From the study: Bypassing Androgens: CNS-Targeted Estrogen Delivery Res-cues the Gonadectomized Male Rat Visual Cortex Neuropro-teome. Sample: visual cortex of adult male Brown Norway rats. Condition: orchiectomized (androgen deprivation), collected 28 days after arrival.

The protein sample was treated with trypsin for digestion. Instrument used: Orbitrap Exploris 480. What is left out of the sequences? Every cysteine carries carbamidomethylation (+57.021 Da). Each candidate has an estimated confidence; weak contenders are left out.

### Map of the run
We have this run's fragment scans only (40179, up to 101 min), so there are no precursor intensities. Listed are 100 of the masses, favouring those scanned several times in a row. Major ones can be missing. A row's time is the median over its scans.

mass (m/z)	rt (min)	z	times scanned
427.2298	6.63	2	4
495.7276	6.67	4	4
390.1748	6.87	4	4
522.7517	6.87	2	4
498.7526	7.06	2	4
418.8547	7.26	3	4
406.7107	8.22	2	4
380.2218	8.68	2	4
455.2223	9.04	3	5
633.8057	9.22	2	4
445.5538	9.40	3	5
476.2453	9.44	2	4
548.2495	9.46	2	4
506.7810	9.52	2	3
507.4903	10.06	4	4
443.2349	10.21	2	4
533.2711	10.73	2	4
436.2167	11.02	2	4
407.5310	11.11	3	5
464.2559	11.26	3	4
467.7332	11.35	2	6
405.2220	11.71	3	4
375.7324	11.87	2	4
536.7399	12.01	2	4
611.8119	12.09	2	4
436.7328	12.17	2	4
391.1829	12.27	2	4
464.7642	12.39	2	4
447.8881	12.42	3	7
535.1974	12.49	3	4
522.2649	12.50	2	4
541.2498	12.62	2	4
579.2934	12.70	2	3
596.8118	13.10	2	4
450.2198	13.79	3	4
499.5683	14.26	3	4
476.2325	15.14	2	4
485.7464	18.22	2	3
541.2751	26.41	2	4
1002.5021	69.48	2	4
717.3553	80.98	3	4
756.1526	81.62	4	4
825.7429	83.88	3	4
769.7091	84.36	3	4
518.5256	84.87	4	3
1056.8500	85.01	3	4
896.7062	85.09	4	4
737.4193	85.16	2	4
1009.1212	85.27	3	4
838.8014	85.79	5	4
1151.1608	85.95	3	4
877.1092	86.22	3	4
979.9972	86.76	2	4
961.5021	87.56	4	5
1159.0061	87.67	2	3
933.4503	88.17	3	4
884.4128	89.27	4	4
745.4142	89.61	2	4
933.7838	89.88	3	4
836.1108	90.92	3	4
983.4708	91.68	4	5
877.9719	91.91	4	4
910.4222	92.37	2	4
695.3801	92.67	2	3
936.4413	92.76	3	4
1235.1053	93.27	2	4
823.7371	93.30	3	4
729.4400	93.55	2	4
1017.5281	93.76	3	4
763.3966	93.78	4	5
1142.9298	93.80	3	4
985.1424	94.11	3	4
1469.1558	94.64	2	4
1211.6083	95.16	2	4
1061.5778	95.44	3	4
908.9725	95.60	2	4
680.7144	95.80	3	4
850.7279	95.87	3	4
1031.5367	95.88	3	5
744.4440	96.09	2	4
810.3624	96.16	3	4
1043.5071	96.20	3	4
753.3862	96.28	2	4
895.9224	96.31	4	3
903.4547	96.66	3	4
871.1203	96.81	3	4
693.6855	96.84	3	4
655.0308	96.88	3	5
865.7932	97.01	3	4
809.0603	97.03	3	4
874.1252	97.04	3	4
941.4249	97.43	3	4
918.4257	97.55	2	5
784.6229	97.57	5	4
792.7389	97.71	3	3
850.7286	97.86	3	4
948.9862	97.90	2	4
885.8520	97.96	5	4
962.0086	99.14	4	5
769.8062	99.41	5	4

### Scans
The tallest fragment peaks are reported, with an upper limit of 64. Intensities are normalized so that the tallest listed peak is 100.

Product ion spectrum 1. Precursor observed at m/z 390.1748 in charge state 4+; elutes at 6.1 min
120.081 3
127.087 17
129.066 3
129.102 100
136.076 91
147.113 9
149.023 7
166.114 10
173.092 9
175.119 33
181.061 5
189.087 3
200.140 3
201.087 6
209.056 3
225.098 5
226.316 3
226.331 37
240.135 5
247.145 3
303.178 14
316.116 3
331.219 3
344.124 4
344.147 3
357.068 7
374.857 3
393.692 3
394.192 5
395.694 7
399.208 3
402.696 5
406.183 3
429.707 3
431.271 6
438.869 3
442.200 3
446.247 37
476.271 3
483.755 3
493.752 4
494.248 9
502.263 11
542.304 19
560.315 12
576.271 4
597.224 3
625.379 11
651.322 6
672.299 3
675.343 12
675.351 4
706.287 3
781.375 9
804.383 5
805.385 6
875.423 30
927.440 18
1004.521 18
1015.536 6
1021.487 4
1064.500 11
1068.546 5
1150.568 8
Possible identities:
* ENYSHHTQDDRR (confidence 99%)
Protein: TATA-box binding protein associated factor 15 (Taf15, B2RYG5)
Fragment matches: Y immonium = 136.076, y2++ = 166.114, y1 = 175.119, y2 = 331.219, y6++ = 395.694, y10+++ = 438.869, y3 = 446.247, y9++ = 576.271, y7 = 927.440, y8 = 1064.500

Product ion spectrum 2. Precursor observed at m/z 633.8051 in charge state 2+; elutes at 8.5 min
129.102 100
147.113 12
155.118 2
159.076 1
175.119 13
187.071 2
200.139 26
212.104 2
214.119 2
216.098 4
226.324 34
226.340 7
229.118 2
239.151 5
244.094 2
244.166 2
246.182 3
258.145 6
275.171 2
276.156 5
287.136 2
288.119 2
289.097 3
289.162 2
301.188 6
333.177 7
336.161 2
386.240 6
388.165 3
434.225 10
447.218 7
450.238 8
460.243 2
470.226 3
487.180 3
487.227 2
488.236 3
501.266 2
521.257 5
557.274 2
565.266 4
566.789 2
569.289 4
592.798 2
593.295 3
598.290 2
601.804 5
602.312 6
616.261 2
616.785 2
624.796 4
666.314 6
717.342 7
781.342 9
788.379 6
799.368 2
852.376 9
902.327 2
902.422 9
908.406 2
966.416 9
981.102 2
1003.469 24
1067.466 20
Possible identities:
* AKTNADTDGM[Oxidation]VK (confidence 99%)
Protein: Dihydrolipoyl dehydrogenase, mitochondrial (Dld, Q6P6R2)
Fragment matches: y1-H2O = 129.102, y1 = 147.113, b2 = 200.139, y2 = 246.182, internal-TNA = 287.136, internal-ADT = 288.119, b3 = 301.188, y4-CH4SO = 386.240, y4 = 450.238, y5-CH4SO = 501.266, y5 = 565.266, y11++ = 598.290, precursor-CH4SO++ = 601.804, y6-CH4SO = 602.312, precursor-H2O++ = 624.796, y6 = 666.314, y7-CH4SO = 717.342, y7 = 781.342, y8-CH4SO = 788.379, y8 = 852.376, y9-CH4SO = 902.422, y9 = 966.416, y10-CH4SO = 1003.469, y10 = 1067.466

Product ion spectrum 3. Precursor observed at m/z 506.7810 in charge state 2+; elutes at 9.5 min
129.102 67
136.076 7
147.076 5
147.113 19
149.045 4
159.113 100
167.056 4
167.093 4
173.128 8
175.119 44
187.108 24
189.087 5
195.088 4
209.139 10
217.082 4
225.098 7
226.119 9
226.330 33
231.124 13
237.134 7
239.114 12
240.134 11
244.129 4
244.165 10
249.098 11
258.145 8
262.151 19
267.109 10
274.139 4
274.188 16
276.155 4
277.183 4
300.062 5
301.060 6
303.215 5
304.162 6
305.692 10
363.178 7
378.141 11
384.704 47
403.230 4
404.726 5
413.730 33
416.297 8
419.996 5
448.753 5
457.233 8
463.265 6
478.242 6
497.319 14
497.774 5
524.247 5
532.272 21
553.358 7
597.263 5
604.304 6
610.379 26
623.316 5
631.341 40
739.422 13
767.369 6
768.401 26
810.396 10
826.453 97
Possible identities:
* SVSEGHLKR (confidence 99%)
Protein: Glial fibrillary acidic protein (Gfap, P47819)
Fragment matches: a2 = 159.113, internal-GH-CO = 167.093, y1 = 175.119, b2 = 187.108, internal-SE-CO = 189.087, internal-GH = 195.088, internal-SE = 217.082, b3 = 274.139, y4++ = 277.183, y2 = 303.215, y5++ = 305.692, y7-H2O++ = 404.726, y7++ = 413.730, y3 = 416.297, y8++ = 463.265, precursor-H2O++ = 497.774, y4 = 553.358, b6 = 597.263, y5 = 610.379, y6 = 739.422, y7 = 826.453
Probably mixed in: DKHVEEVR, 2+, precursor 506.26. Ions: b2 = 244.129, y2 = 274.188, y3 = 403.230, y4 = 532.272, y5 = 631.341, y6 = 768.401

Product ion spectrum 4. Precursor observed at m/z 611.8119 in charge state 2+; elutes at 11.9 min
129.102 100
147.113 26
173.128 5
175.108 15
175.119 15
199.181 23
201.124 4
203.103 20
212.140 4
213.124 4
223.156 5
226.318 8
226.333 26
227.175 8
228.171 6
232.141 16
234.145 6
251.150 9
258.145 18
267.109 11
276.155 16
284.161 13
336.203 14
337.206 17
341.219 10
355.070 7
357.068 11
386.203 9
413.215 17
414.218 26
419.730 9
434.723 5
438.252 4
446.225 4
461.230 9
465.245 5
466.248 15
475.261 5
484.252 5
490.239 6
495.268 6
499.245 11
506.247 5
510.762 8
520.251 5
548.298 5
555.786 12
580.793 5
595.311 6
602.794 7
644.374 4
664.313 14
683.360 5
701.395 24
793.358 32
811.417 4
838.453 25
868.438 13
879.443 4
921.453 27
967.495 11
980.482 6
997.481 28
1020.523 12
Possible identities:
* TTVKESATEEK (confidence 99%)
Protein: Dynactin subunit 2 (Dctn2, Q6AYH5)
Fragment matches: y1-H2O = 129.102, y1 = 147.113, a2 = 175.108, b2 = 203.103, y2-H2O = 258.145, y2 = 276.155, b3-H2O = 284.161, y8++ = 461.230, y4 = 506.247, y9++ = 510.762, y6 = 664.313, y7 = 793.358, y8 = 921.453, y9 = 1020.523
Probably mixed in: GAKEHGAVAVER, 2+, precursor 612.33. Ions: y1 = 175.119, b4 = 386.203, y6 = 644.374, y7 = 701.395, y8 = 838.453, y9 = 967.495

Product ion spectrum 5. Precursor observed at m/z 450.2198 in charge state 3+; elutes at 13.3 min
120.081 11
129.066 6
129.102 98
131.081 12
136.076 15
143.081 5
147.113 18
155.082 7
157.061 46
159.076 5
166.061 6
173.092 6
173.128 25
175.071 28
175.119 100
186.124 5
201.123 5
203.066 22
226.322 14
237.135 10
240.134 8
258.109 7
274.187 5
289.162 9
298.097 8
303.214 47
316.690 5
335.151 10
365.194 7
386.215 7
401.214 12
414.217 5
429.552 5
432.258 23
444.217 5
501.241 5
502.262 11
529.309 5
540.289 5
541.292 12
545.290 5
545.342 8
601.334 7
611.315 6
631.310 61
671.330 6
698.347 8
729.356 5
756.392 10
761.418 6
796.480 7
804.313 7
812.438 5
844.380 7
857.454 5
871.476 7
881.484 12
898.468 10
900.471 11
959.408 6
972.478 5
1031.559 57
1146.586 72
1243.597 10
Possible identities:
* SDDNRESLEKR (confidence 99%)
Protein: UMP-CMP kinase (Cmpk1, Q4KM73)
Fragment matches: internal-SL-CO = 173.128, a2 = 175.071, y1 = 175.119, internal-SL = 201.123, b2 = 203.066, y2 = 303.214, y5++ = 316.690, y3 = 432.258, precursor-H2O+++ = 444.217, y4 = 545.342, y10++ = 631.310, y6 = 761.418, b7 = 804.313, y8 = 1031.559, y9 = 1146.586, y10-H2O = 1243.597

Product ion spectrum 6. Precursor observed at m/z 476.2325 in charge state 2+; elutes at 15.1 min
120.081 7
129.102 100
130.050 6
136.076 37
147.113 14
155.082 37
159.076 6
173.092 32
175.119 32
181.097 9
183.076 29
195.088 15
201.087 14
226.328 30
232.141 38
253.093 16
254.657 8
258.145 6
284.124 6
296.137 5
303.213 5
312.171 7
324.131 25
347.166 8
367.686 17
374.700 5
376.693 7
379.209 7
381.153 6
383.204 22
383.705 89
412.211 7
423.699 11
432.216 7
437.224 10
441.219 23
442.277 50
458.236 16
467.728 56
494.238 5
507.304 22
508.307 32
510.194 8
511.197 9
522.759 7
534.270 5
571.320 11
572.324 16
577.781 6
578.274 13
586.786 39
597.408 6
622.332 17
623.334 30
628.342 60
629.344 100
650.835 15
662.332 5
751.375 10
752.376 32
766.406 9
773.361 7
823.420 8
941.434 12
Possible identities:
* ADHGEPIGR (confidence 90%)
Protein: Heat shock protein HSP 90-beta (Hsp90ab1, P34058)
Fragment matches: a2 = 159.076, y1 = 175.119, y2 = 232.141, internal-GEP = 284.124, a3 = 296.137, b3 = 324.131, b4 = 381.153, y7++ = 383.204, y4 = 442.277, precursor-NH3++ = 467.728, b5 = 510.194, y5 = 571.320, y6 = 628.342

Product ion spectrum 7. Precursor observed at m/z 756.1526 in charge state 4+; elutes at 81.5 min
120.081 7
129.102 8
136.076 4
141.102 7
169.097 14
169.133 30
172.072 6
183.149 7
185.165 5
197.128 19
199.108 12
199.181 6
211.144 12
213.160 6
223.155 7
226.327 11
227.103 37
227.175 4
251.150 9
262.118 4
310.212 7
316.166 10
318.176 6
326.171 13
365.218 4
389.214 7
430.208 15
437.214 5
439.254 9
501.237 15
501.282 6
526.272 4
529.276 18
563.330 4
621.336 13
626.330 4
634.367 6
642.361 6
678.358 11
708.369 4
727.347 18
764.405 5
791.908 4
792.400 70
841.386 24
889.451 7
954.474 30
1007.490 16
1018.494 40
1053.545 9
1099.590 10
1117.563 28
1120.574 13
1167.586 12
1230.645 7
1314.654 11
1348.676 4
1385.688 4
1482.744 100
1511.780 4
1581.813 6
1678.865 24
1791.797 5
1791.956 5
Possible identities:
* HIADLAGNPEVILPVPAFNVINGGSHAGNK (confidence 99%)
Protein: Alpha-enolase (Eno1, P04764)
Fragment matches: F immonium = 120.081, y1-H2O = 129.102, internal-PA-CO = 141.102, internal-PA = 169.097, internal-PV-CO = 169.133, internal-GN = 172.072, internal-LP-CO = 183.149, internal-VI-CO = 185.165, internal-PV = 197.128, internal-PE-CO = 199.108, internal-IL-CO = 199.181, internal-LP = 211.144, internal-VI = 213.160, a2 = 223.155, internal-PE = 227.103, internal-IL = 227.175, b2 = 251.150, internal-FN = 262.118, internal-LPV = 310.212, internal-PAF = 316.166, y3 = 318.176, internal-PEV = 326.171, internal-PVPA = 365.218, y4 = 389.214, internal-PAFN = 430.208, b4 = 437.214, internal-PEVI = 439.254, b10-NH3++ = 501.237, y5 = 526.272, internal-PAFNV = 529.276, b6 = 621.336, internal-PVPAFN = 626.330, internal-PAFNVI = 642.361, b7 = 678.358, y8 = 727.347, a8 = 764.405, b8 = 792.400, y9 = 841.386, b9 = 889.451, y10 = 954.474, b10 = 1018.494, y11 = 1053.545, b11 = 1117.563, y12 = 1167.586, b12 = 1230.645, y13 = 1314.654, y14 = 1385.688, y15 = 1482.744, y16 = 1581.813, y17 = 1678.865, y18 = 1791.956

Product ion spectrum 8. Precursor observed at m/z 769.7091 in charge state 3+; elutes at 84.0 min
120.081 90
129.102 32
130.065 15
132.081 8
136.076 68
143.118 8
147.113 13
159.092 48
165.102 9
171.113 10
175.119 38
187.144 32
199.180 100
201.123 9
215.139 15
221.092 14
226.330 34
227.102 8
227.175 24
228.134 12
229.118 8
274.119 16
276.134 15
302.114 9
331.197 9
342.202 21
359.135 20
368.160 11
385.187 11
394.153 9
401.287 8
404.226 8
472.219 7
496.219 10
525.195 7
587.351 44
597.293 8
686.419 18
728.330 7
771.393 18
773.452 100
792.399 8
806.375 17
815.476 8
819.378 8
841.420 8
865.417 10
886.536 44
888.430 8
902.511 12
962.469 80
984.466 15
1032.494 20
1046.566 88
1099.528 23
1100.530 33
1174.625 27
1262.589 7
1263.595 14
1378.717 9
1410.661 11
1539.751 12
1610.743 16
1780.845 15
Possible identities:
* LIDWGLAEFYHPGQEYNVR (confidence 90%)
Protein: Casein kinase II subunit alpha (Csnk2a1, P19139)
Fragment matches: F immonium = 120.081, Y immonium = 136.076, W immonium = 159.092, y1 = 175.119, a2 = 199.180, b2 = 227.175, b3 = 342.202, internal-DWG = 359.135, internal-IDWG = 472.219, y7 = 865.417, y8 = 962.469, y9 = 1099.528, y10 = 1262.589

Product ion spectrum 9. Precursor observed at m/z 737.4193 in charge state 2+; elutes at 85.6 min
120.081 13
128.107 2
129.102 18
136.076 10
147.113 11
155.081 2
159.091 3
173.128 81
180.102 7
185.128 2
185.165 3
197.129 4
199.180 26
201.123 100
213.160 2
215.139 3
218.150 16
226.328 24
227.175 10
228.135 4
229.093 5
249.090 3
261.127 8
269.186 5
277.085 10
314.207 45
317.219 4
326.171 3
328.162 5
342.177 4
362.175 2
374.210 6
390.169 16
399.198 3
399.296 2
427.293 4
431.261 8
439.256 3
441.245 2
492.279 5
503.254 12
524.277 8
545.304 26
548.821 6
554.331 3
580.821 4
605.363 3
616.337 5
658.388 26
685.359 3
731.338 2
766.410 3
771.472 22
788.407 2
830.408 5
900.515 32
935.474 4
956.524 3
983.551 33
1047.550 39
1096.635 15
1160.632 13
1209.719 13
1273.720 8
Possible identities:
* TVLIM[Oxidation]ELINNVAK (confidence 99%)
Protein: ATP synthase F(1) complex catalytic subunit beta, mitochondrial (Atp5f1b, P10719)
Fragment matches: y1-H2O = 129.102, y1 = 147.113, a2 = 173.128, internal-VL-CO = 185.165, internal-LI-CO = 199.180, b2 = 201.123, internal-VL = 213.160, y2 = 218.150, internal-LI = 227.175, internal-IN = 228.135, internal-NN = 229.093, internal-M[Oxidation]E-CO = 249.090, internal-IM[Oxidation] = 261.127, internal-M[Oxidation]E = 277.085, b3 = 314.207, y3 = 317.219, internal-NNV = 328.162, internal-INN = 342.177, internal-LIM[Oxidation] = 374.210, internal-IM[Oxidation]E = 390.169, internal-NNVA = 399.198, a4 = 399.296, b4 = 427.293, y4 = 431.261, internal-INNV = 441.245, y9-CH4SO++ = 492.279, internal-LIM[Oxidation]E = 503.254, y9++ = 524.277, y5 = 545.304, y10-CH4SO++ = 548.821, y10++ = 580.821, y6 = 658.388, b6-H2O = 685.359, y7 = 771.472, y8 = 900.515, y9-CH4SO = 983.551, y9 = 1047.550, y10-CH4SO = 1096.635, y10 = 1160.632, y11-CH4SO = 1209.719, y11 = 1273.720

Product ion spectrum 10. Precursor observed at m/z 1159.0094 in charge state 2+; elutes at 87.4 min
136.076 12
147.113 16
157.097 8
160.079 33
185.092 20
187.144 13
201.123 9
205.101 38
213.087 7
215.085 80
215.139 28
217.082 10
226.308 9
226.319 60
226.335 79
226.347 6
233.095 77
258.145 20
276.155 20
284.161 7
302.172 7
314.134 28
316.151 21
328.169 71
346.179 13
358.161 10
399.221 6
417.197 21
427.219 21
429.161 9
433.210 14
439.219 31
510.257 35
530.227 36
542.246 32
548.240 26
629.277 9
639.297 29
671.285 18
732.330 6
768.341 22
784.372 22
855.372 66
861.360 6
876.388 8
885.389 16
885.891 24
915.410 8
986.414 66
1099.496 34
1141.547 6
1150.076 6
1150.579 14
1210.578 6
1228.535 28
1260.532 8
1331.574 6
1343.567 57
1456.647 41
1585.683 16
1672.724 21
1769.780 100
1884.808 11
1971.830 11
Possible identities:
* MTLSDPSELDELMSEEAYEK (confidence 99%)
Protein: Glycine cleavage system H protein, mitochondrial (Gcsh, Q5I0P2)
Fragment matches: Y immonium = 136.076, y1 = 147.113, internal-PS-CO = 157.097, internal-PS = 185.092, internal-TL-CO = 187.144, internal-LS = 201.123, a2 = 205.101, internal-DP = 213.087, b2-H2O = 215.085, internal-TL = 215.139, internal-SE = 217.082, b2 = 233.095, y2-H2O = 258.145, y2 = 276.155, internal-TLS-H2O = 284.161, internal-TLS = 302.172, internal-PSE = 314.134, internal-LSD = 316.151, b3-H2O = 328.169, b3 = 346.179, internal-ELD = 358.161, internal-TLSD = 417.197, internal-PSEL = 427.219, internal-DPSE = 429.161, b4 = 433.210, y3 = 439.219, y4 = 510.257, b5-H2O = 530.227, internal-PSELD = 542.246, b5 = 548.240, y5 = 639.297, internal-PSELDE = 671.285, b7 = 732.330, y6 = 768.341, y7 = 855.372, b8 = 861.360, y15-H2O++ = 876.388, y15++ = 885.389, y15++ M+1 = 885.891, y8 = 986.414, y9 = 1099.496, y10 = 1228.535, y11 = 1343.567, y12 = 1456.647, y13 = 1585.683, y14 = 1672.724, y15 = 1769.780, y16 = 1884.808, y17 = 1971.830

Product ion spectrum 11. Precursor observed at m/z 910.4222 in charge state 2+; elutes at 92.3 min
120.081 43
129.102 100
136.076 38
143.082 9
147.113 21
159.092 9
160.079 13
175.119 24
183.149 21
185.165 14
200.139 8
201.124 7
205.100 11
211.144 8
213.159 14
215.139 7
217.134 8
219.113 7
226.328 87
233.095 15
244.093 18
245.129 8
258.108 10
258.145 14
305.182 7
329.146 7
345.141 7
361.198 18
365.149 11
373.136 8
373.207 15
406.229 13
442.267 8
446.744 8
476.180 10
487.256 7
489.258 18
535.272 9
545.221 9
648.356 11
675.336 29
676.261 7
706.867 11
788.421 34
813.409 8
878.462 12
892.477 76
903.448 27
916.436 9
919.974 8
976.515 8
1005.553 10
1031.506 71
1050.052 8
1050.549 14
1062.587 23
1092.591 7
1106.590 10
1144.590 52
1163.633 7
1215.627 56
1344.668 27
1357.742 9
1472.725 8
Possible identities:
* MTDQEAIQDLWQWR (confidence 99%)
Protein: Nucleophosmin (Npm1, P13084)
Fragment matches: W immonium = 159.092, y1 = 175.119, a2 = 205.100, b2 = 233.095, internal-QEA = 329.146, internal-TDQ = 345.141, y2 = 361.198, internal-DQE = 373.136, b4 = 476.180, y3 = 489.258, y4 = 675.336, b6 = 676.261, y5 = 788.421, y6 = 903.448, y7 = 1031.506, y8 = 1144.590, y9 = 1215.627, y10 = 1344.668, y11 = 1472.725
Probably mixed in: KVVDYTTAKEFADSLGIPFLETSAK, 3+, precursor 910.81. Ions: y1 = 147.113, y3 = 305.182, y4 = 406.229, b4 = 442.267, y5 = 535.272, y6 = 648.356, b8 = 878.462, y8 = 892.477, y10 = 1062.587

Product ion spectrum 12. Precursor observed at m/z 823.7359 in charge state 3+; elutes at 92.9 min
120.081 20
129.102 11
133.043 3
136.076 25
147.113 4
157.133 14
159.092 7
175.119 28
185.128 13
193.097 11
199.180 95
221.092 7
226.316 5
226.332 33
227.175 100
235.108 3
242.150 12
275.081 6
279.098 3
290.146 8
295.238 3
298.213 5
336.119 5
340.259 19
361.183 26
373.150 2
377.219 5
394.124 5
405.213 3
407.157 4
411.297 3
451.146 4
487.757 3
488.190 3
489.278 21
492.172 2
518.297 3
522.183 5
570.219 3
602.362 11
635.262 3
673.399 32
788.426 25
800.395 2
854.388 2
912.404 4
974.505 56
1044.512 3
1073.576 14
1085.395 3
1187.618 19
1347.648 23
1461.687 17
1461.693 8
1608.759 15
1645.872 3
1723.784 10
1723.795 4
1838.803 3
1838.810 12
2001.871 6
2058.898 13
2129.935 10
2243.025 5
Possible identities:
* LLLAGYDDFNCNVWDALKADR (confidence 99%)
Protein: Guanine nucleotide-binding protein G(I)/G(S)/G(T) subunit beta-1 (Gnb1, P54311)
Fragment matches: F immonium = 120.081, C(cam) immonium = 133.043, Y immonium = 136.076, internal-LA-CO = 157.133, W immonium = 159.092, y1 = 175.119, internal-LA = 185.128, internal-GY-CO = 193.097, a2 = 199.180, internal-GY = 221.092, b2 = 227.175, internal-LAG = 242.150, internal-NC = 275.081, internal-YD = 279.098, y2 = 290.146, internal-LLA = 298.213, internal-GYD = 336.119, b3 = 340.259, y3 = 361.183, internal-WDA = 373.150, internal-YDD = 394.124, internal-LAGY = 405.213, internal-AGYD = 407.157, b4 = 411.297, internal-GYDD = 451.146, y8++ = 487.757, internal-NCNV = 488.190, y4 = 489.278, internal-DDFN = 492.172, y5 = 602.362, y6 = 673.399, y7 = 788.426, y8 = 974.505, y9 = 1073.576, y10 = 1187.618, y11 = 1347.648, y12 = 1461.693, y13 = 1608.759, y14 = 1723.784, y15 = 1838.810, y16 = 2001.871, y17 = 2058.898, y18 = 2129.935, y19 = 2243.025

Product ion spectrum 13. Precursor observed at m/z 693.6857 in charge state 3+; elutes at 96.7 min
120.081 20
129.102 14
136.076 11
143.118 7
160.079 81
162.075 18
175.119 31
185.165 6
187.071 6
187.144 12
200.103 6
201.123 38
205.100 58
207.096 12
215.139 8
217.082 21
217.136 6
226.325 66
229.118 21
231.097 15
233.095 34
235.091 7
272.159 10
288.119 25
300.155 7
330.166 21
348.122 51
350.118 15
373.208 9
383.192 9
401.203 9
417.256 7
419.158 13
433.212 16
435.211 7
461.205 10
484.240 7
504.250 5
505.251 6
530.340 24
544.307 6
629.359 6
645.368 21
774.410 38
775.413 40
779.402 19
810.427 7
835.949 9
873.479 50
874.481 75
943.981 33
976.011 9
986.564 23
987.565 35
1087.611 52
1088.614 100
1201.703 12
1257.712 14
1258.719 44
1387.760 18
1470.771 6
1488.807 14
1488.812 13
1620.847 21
Possible identities:
* MTDIMTEGITIVEDINKR (confidence 99%)
Protein: Syntaxin-binding protein 1 (Stxbp1, P61765)
Fragment matches: y1 = 175.119, a2 = 205.100, b2 = 233.095, internal-GIT = 272.159, internal-TEG = 288.119, internal-EGI = 300.155, internal-TDI = 330.166, b3 = 348.122, internal-TEGI = 401.203, y3 = 417.256, internal-MTEG = 419.158, a4 = 433.212, b4 = 461.205, y4 = 530.340, y9++ = 544.307, y11++ = 629.359, y5 = 645.368, y6 = 774.410, y7 = 873.479, y8 = 986.564, y9 = 1087.611, y11 = 1257.712, y13-NH3 = 1470.771

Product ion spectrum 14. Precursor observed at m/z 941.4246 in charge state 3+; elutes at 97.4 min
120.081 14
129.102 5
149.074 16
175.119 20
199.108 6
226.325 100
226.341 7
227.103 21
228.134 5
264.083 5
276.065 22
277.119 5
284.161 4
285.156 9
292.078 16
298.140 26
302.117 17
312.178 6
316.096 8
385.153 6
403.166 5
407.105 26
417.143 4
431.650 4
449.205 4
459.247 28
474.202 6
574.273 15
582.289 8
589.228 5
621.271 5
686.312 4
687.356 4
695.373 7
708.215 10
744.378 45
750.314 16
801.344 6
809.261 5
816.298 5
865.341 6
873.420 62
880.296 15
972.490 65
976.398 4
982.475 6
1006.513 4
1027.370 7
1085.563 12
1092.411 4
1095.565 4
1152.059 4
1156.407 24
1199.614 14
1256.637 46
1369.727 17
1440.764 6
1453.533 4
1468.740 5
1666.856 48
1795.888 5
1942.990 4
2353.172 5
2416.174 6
Possible identities:
* MCDPGM[Oxidation]TAFEPEALGNLVEGLDFHR (confidence 95%)
Protein: Calcium/calmodulin-dependent protein kinase type II subunit alpha (Camk2a, P11275)
Fragment matches: F immonium = 120.081, y1 = 175.119, internal-EP-CO = 199.108, internal-EP = 227.103, internal-NL = 228.134, a2 = 264.083, internal-CD = 276.065, internal-FE = 277.119, internal-LGN = 285.156, b2 = 292.078, internal-PEA = 298.140, internal-PGM[Oxidation] = 302.117, y2 = 312.178, internal-PGM[Oxidation]T = 403.166, b3 = 407.105, internal-DPGM[Oxidation] = 417.143, internal-TAFE = 449.205, y3 = 459.247, internal-PGM[Oxidation]TA = 474.202, y4 = 574.273, internal-PEALGN = 582.289, internal-PGM[Oxidation]TAF = 621.271, y5 = 687.356, b6 = 708.215, y6 = 744.378, b7 = 809.261, b8-CH4SO = 816.298, y7 = 873.420, b8 = 880.296, y8 = 972.490, b9 = 1027.370, y9 = 1085.563, b10-CH4SO = 1092.411, b10 = 1156.407, y10 = 1199.614, y11 = 1256.637, y12 = 1369.727, y13 = 1440.764, b13 = 1453.533, y15 = 1666.856, y16 = 1795.888, y22 = 2416.174

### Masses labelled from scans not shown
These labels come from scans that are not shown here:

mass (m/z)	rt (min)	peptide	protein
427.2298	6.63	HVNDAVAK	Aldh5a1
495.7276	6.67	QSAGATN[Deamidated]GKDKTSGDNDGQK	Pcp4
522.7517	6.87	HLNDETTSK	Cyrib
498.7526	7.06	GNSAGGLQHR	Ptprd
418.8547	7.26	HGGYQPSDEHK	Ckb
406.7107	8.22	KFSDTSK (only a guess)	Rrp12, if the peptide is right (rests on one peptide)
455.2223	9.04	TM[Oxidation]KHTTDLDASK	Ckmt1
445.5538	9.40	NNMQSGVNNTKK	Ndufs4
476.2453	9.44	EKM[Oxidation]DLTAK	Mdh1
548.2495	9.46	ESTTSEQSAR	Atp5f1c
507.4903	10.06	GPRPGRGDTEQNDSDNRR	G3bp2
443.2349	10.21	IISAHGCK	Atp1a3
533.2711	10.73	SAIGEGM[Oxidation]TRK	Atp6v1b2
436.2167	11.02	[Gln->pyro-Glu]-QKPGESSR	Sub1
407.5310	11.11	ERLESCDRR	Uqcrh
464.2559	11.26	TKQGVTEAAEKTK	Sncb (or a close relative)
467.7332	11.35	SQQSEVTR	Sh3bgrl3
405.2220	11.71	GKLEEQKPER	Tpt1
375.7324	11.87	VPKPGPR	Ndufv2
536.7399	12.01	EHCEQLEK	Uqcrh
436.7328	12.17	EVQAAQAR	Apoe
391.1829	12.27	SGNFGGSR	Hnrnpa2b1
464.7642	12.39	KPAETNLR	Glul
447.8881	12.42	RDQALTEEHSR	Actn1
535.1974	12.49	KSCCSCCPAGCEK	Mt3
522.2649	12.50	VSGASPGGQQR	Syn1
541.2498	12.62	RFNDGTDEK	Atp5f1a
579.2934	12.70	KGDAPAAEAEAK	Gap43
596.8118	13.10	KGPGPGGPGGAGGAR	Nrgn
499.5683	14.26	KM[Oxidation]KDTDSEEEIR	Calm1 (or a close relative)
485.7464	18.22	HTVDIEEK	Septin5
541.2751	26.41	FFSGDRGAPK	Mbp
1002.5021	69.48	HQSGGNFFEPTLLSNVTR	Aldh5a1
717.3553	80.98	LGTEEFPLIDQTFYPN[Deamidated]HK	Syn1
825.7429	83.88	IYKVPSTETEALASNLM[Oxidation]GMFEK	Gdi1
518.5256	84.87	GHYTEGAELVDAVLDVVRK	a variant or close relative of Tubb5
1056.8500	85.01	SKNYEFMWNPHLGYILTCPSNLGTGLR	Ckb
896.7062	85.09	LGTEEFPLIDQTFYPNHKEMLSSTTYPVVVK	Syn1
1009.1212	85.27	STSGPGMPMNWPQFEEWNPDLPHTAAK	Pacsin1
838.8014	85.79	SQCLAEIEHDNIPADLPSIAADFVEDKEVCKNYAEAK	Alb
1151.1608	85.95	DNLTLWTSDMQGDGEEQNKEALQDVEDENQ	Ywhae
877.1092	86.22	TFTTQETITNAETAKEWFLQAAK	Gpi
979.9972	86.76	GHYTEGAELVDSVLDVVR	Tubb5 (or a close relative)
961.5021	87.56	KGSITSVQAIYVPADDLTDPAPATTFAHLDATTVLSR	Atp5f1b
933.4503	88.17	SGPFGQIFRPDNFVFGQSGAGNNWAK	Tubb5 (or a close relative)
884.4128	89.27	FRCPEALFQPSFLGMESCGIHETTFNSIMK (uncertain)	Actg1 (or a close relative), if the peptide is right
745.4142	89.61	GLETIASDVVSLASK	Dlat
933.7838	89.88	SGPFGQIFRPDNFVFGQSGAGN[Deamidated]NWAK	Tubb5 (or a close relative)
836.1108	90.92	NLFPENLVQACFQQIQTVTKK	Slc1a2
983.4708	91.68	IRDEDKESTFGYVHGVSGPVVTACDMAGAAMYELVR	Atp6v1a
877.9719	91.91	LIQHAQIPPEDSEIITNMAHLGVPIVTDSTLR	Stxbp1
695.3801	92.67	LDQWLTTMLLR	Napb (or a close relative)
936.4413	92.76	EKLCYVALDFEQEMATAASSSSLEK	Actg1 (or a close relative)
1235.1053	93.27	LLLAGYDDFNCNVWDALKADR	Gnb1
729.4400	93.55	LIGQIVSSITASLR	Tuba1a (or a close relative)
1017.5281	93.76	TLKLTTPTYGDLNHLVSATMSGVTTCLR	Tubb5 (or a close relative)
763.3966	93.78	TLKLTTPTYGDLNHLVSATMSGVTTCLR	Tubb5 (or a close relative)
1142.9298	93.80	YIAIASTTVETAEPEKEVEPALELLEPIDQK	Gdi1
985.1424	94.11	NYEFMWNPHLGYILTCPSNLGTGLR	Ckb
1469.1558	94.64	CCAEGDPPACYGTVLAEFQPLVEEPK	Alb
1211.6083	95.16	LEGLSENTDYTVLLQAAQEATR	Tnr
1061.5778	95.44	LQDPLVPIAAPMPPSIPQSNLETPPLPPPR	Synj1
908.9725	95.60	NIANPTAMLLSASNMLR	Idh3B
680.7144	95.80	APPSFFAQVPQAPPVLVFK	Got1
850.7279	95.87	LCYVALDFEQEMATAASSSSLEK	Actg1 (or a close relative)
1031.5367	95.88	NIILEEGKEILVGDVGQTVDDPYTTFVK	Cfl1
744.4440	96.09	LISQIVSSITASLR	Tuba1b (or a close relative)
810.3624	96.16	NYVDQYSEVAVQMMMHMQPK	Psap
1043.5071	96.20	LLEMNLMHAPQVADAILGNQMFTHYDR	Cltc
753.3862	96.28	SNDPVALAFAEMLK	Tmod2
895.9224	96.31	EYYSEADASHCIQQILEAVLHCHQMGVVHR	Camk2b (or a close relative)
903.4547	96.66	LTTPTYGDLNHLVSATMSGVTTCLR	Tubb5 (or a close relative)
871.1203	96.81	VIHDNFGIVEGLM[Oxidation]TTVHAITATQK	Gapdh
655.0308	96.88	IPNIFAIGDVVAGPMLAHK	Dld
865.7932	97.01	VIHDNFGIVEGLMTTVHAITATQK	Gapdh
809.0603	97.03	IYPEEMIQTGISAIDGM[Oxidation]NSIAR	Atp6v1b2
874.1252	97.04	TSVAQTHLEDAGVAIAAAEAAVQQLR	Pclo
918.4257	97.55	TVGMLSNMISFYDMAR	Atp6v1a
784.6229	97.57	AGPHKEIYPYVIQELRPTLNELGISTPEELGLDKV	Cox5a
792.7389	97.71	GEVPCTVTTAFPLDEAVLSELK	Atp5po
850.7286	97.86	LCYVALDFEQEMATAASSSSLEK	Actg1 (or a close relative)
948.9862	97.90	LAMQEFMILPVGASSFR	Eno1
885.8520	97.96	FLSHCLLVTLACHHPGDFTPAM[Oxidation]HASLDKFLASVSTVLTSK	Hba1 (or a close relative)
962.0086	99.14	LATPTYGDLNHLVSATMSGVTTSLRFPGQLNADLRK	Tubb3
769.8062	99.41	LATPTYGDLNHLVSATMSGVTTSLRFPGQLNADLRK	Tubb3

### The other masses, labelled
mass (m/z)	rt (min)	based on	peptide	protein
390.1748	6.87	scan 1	ENYSHHTQDDRR	Taf15
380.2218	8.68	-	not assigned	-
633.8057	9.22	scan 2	AKTNADTDGM[Oxidation]VK	Dld
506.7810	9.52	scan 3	SVSEGHLKR	Gfap
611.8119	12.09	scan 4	TTVKESATEEK	Dctn2
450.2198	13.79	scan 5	SDDNRESLEKR	Cmpk1
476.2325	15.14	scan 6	ADHGEPIGR	Hsp90ab1
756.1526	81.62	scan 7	HIADLAGNPEVILPVPAFNVINGGSHAGNK	Eno1
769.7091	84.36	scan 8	LIDWGLAEFYHPGQEYNVR	Csnk2a1
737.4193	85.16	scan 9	TVLIM[Oxidation]ELINNVAK	Atp5f1b
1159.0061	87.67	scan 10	MTLSDPSELDELMSEEAYEK	Gcsh
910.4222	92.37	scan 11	MTDQEAIQDLWQWR	Npm1
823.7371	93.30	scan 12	LLLAGYDDFNCNVWDALKADR	Gnb1
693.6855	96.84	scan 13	MTDIMTEGITIVEDINKR	Stxbp1
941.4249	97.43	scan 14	MCDPGM[Oxidation]TAFEPEALGNLVEGLDFHR	Camk2a

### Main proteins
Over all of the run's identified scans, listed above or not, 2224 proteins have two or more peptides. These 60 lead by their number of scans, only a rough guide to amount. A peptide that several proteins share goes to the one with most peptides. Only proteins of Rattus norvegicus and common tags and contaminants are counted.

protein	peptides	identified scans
Tubulin beta-5 chain (Tubb5, P69897)	50	261
Spectrin alpha chain, non-erythrocytic 1 (Sptan1, P16086)	156	259
Creatine kinase B-type (Ckb, P07335)	36	236
ATP synthase F(1) complex catalytic subunit beta, mitochondrial (Atp5f1b, P10719)	37	235
Glyceraldehyde-3-phosphate dehydrogenase (Gapdh, P04797)	53	232
Tubulin alpha-1A chain (Tuba1a, P68370) (or a close relative)	47	225
Dihydropyrimidinase-related protein 2 (Dpysl2, A0A8I6ANE0)	63	208
Actin, cytoplasmic 2 (Actg1, P63259)	41	197
Hemoglobin subunit beta-1 (Hbb, P02091)	37	185
Clathrin heavy chain 1 (Cltc, P11442)	101	183
Alpha-enolase (Eno1, P04764)	48	180
Spectrin beta chain (Sptbn1, A6JQC5)	102	162
Dynamin-1 (Dnm1, P21575)	78	160
Hemoglobin subunit alpha-1/2 (Hba1, P01946)	28	159
Heat shock cognate 71 kDa protein (Hspa8, P63018)	54	156
ATP synthase F(1) complex subunit alpha, mitochondrial (Atp5f1a, P15999)	56	148
Glial fibrillary acidic protein (Gfap, P47819)	60	147
Synapsin-1 (Syn1, P09951)	41	147
Protein bassoon (Bsn, O88778)	110	146
Albumin (Alb, P02770)	62	145
Microtubule-associated protein 2 (Map2, P15146)	101	144
Fructose-bisphosphate aldolase A (Aldoa, P05065)	48	141
Microtubule-associated protein 1A (Map1a, P34926)	88	127
Heat shock protein HSP 90-alpha (Hsp90aa1, P82995)	59	123
Aconitate hydratase, mitochondrial (Aco2, Q9ER34)	60	119
Microtubule-associated protein 6 (Map6, Q63560)	57	119
Pyruvate kinase PKM (Pkm, P11980)	48	119
Gamma-enolase (Eno2, P07323)	38	115
60 kDa heat shock protein, mitochondrial (Hspd1, P63039)	53	114
Syntaxin-binding protein 1 (Stxbp1, P61765)	50	114
V-type proton ATPase subunit B, brain isoform (Atp6v1b2, P62815)	35	113
Microtubule-associated protein 1B (Map1b, P15205)	68	111
Neurofilament medium polypeptide (Nefm, P12839)	65	109
Protein kinase C and casein kinase substrate in neurons protein 1 (Pacsin1, Q9Z0W5)	46	106
Neurofilament light polypeptide (Nefl, P19527)	48	104
Microtubule-associated protein tau (Mapt, P19332)	44	102
Spectrin beta chain, non-erythrocytic 2 (Sptbn2, Q9QWN8)	80	101
Glucose-6-phosphate isomerase (Gpi, Q6P6V0)	40	101
V-type proton ATPase catalytic subunit A (Atp6v1a, A0A1W2Q641)	36	101
Alpha-internexin (Ina, P23565)	49	100
Glutamate dehydrogenase 1, mitochondrial (Glud1, P10860)	45	100
Phosphoglycerate kinase 1 (Pgk1, P16617)	42	99
Malate dehydrogenase, mitochondrial (Mdh2, P04636)	36	98
Tubulin beta-3 chain (Tubb3, Q4QRB4)	20	97
Rab GDP dissociation inhibitor alpha (Gdi1, P50398)	44	93
Sodium/potassium-transporting ATPase subunit alpha-3 (Atp1a3, P06687)	50	91
Heterogeneous nuclear ribonucleoproteins A2/B1 (Hnrnpa2b1, A7VJC2)	35	91
14-3-3 protein epsilon (Ywhae, P62260)	30	91
Transitional endoplasmic reticulum ATPase (Vcp, P46462)	52	90
SRC kinase signaling inhibitor 1 (Srcin1, Q9QXY2)	63	86
Aspartate aminotransferase, cytoplasmic (Got1, P13221)	40	86
Ankyrin 2 (Ank2, F1M9N9)	65	84
AP-2 complex subunit beta (Ap2b1, P62944)	54	84
Triosephosphate isomerase (Tpi1, P48500)	29	82
Vesicle-fusing ATPase (Nsf, Q9QUL6)	47	80
Septin-11 (Septin11, B3GNI6)	43	80
Septin-5 (Septin5, Q9JJM9)	34	79
Tropomyosin alpha-3 chain (Tpm3, Q63610)	36	78
Creatine kinase U-type, mitochondrial (Ckmt1, P25809)	30	78
Neurofilament heavy polypeptide (Nefh, P16884)	49	77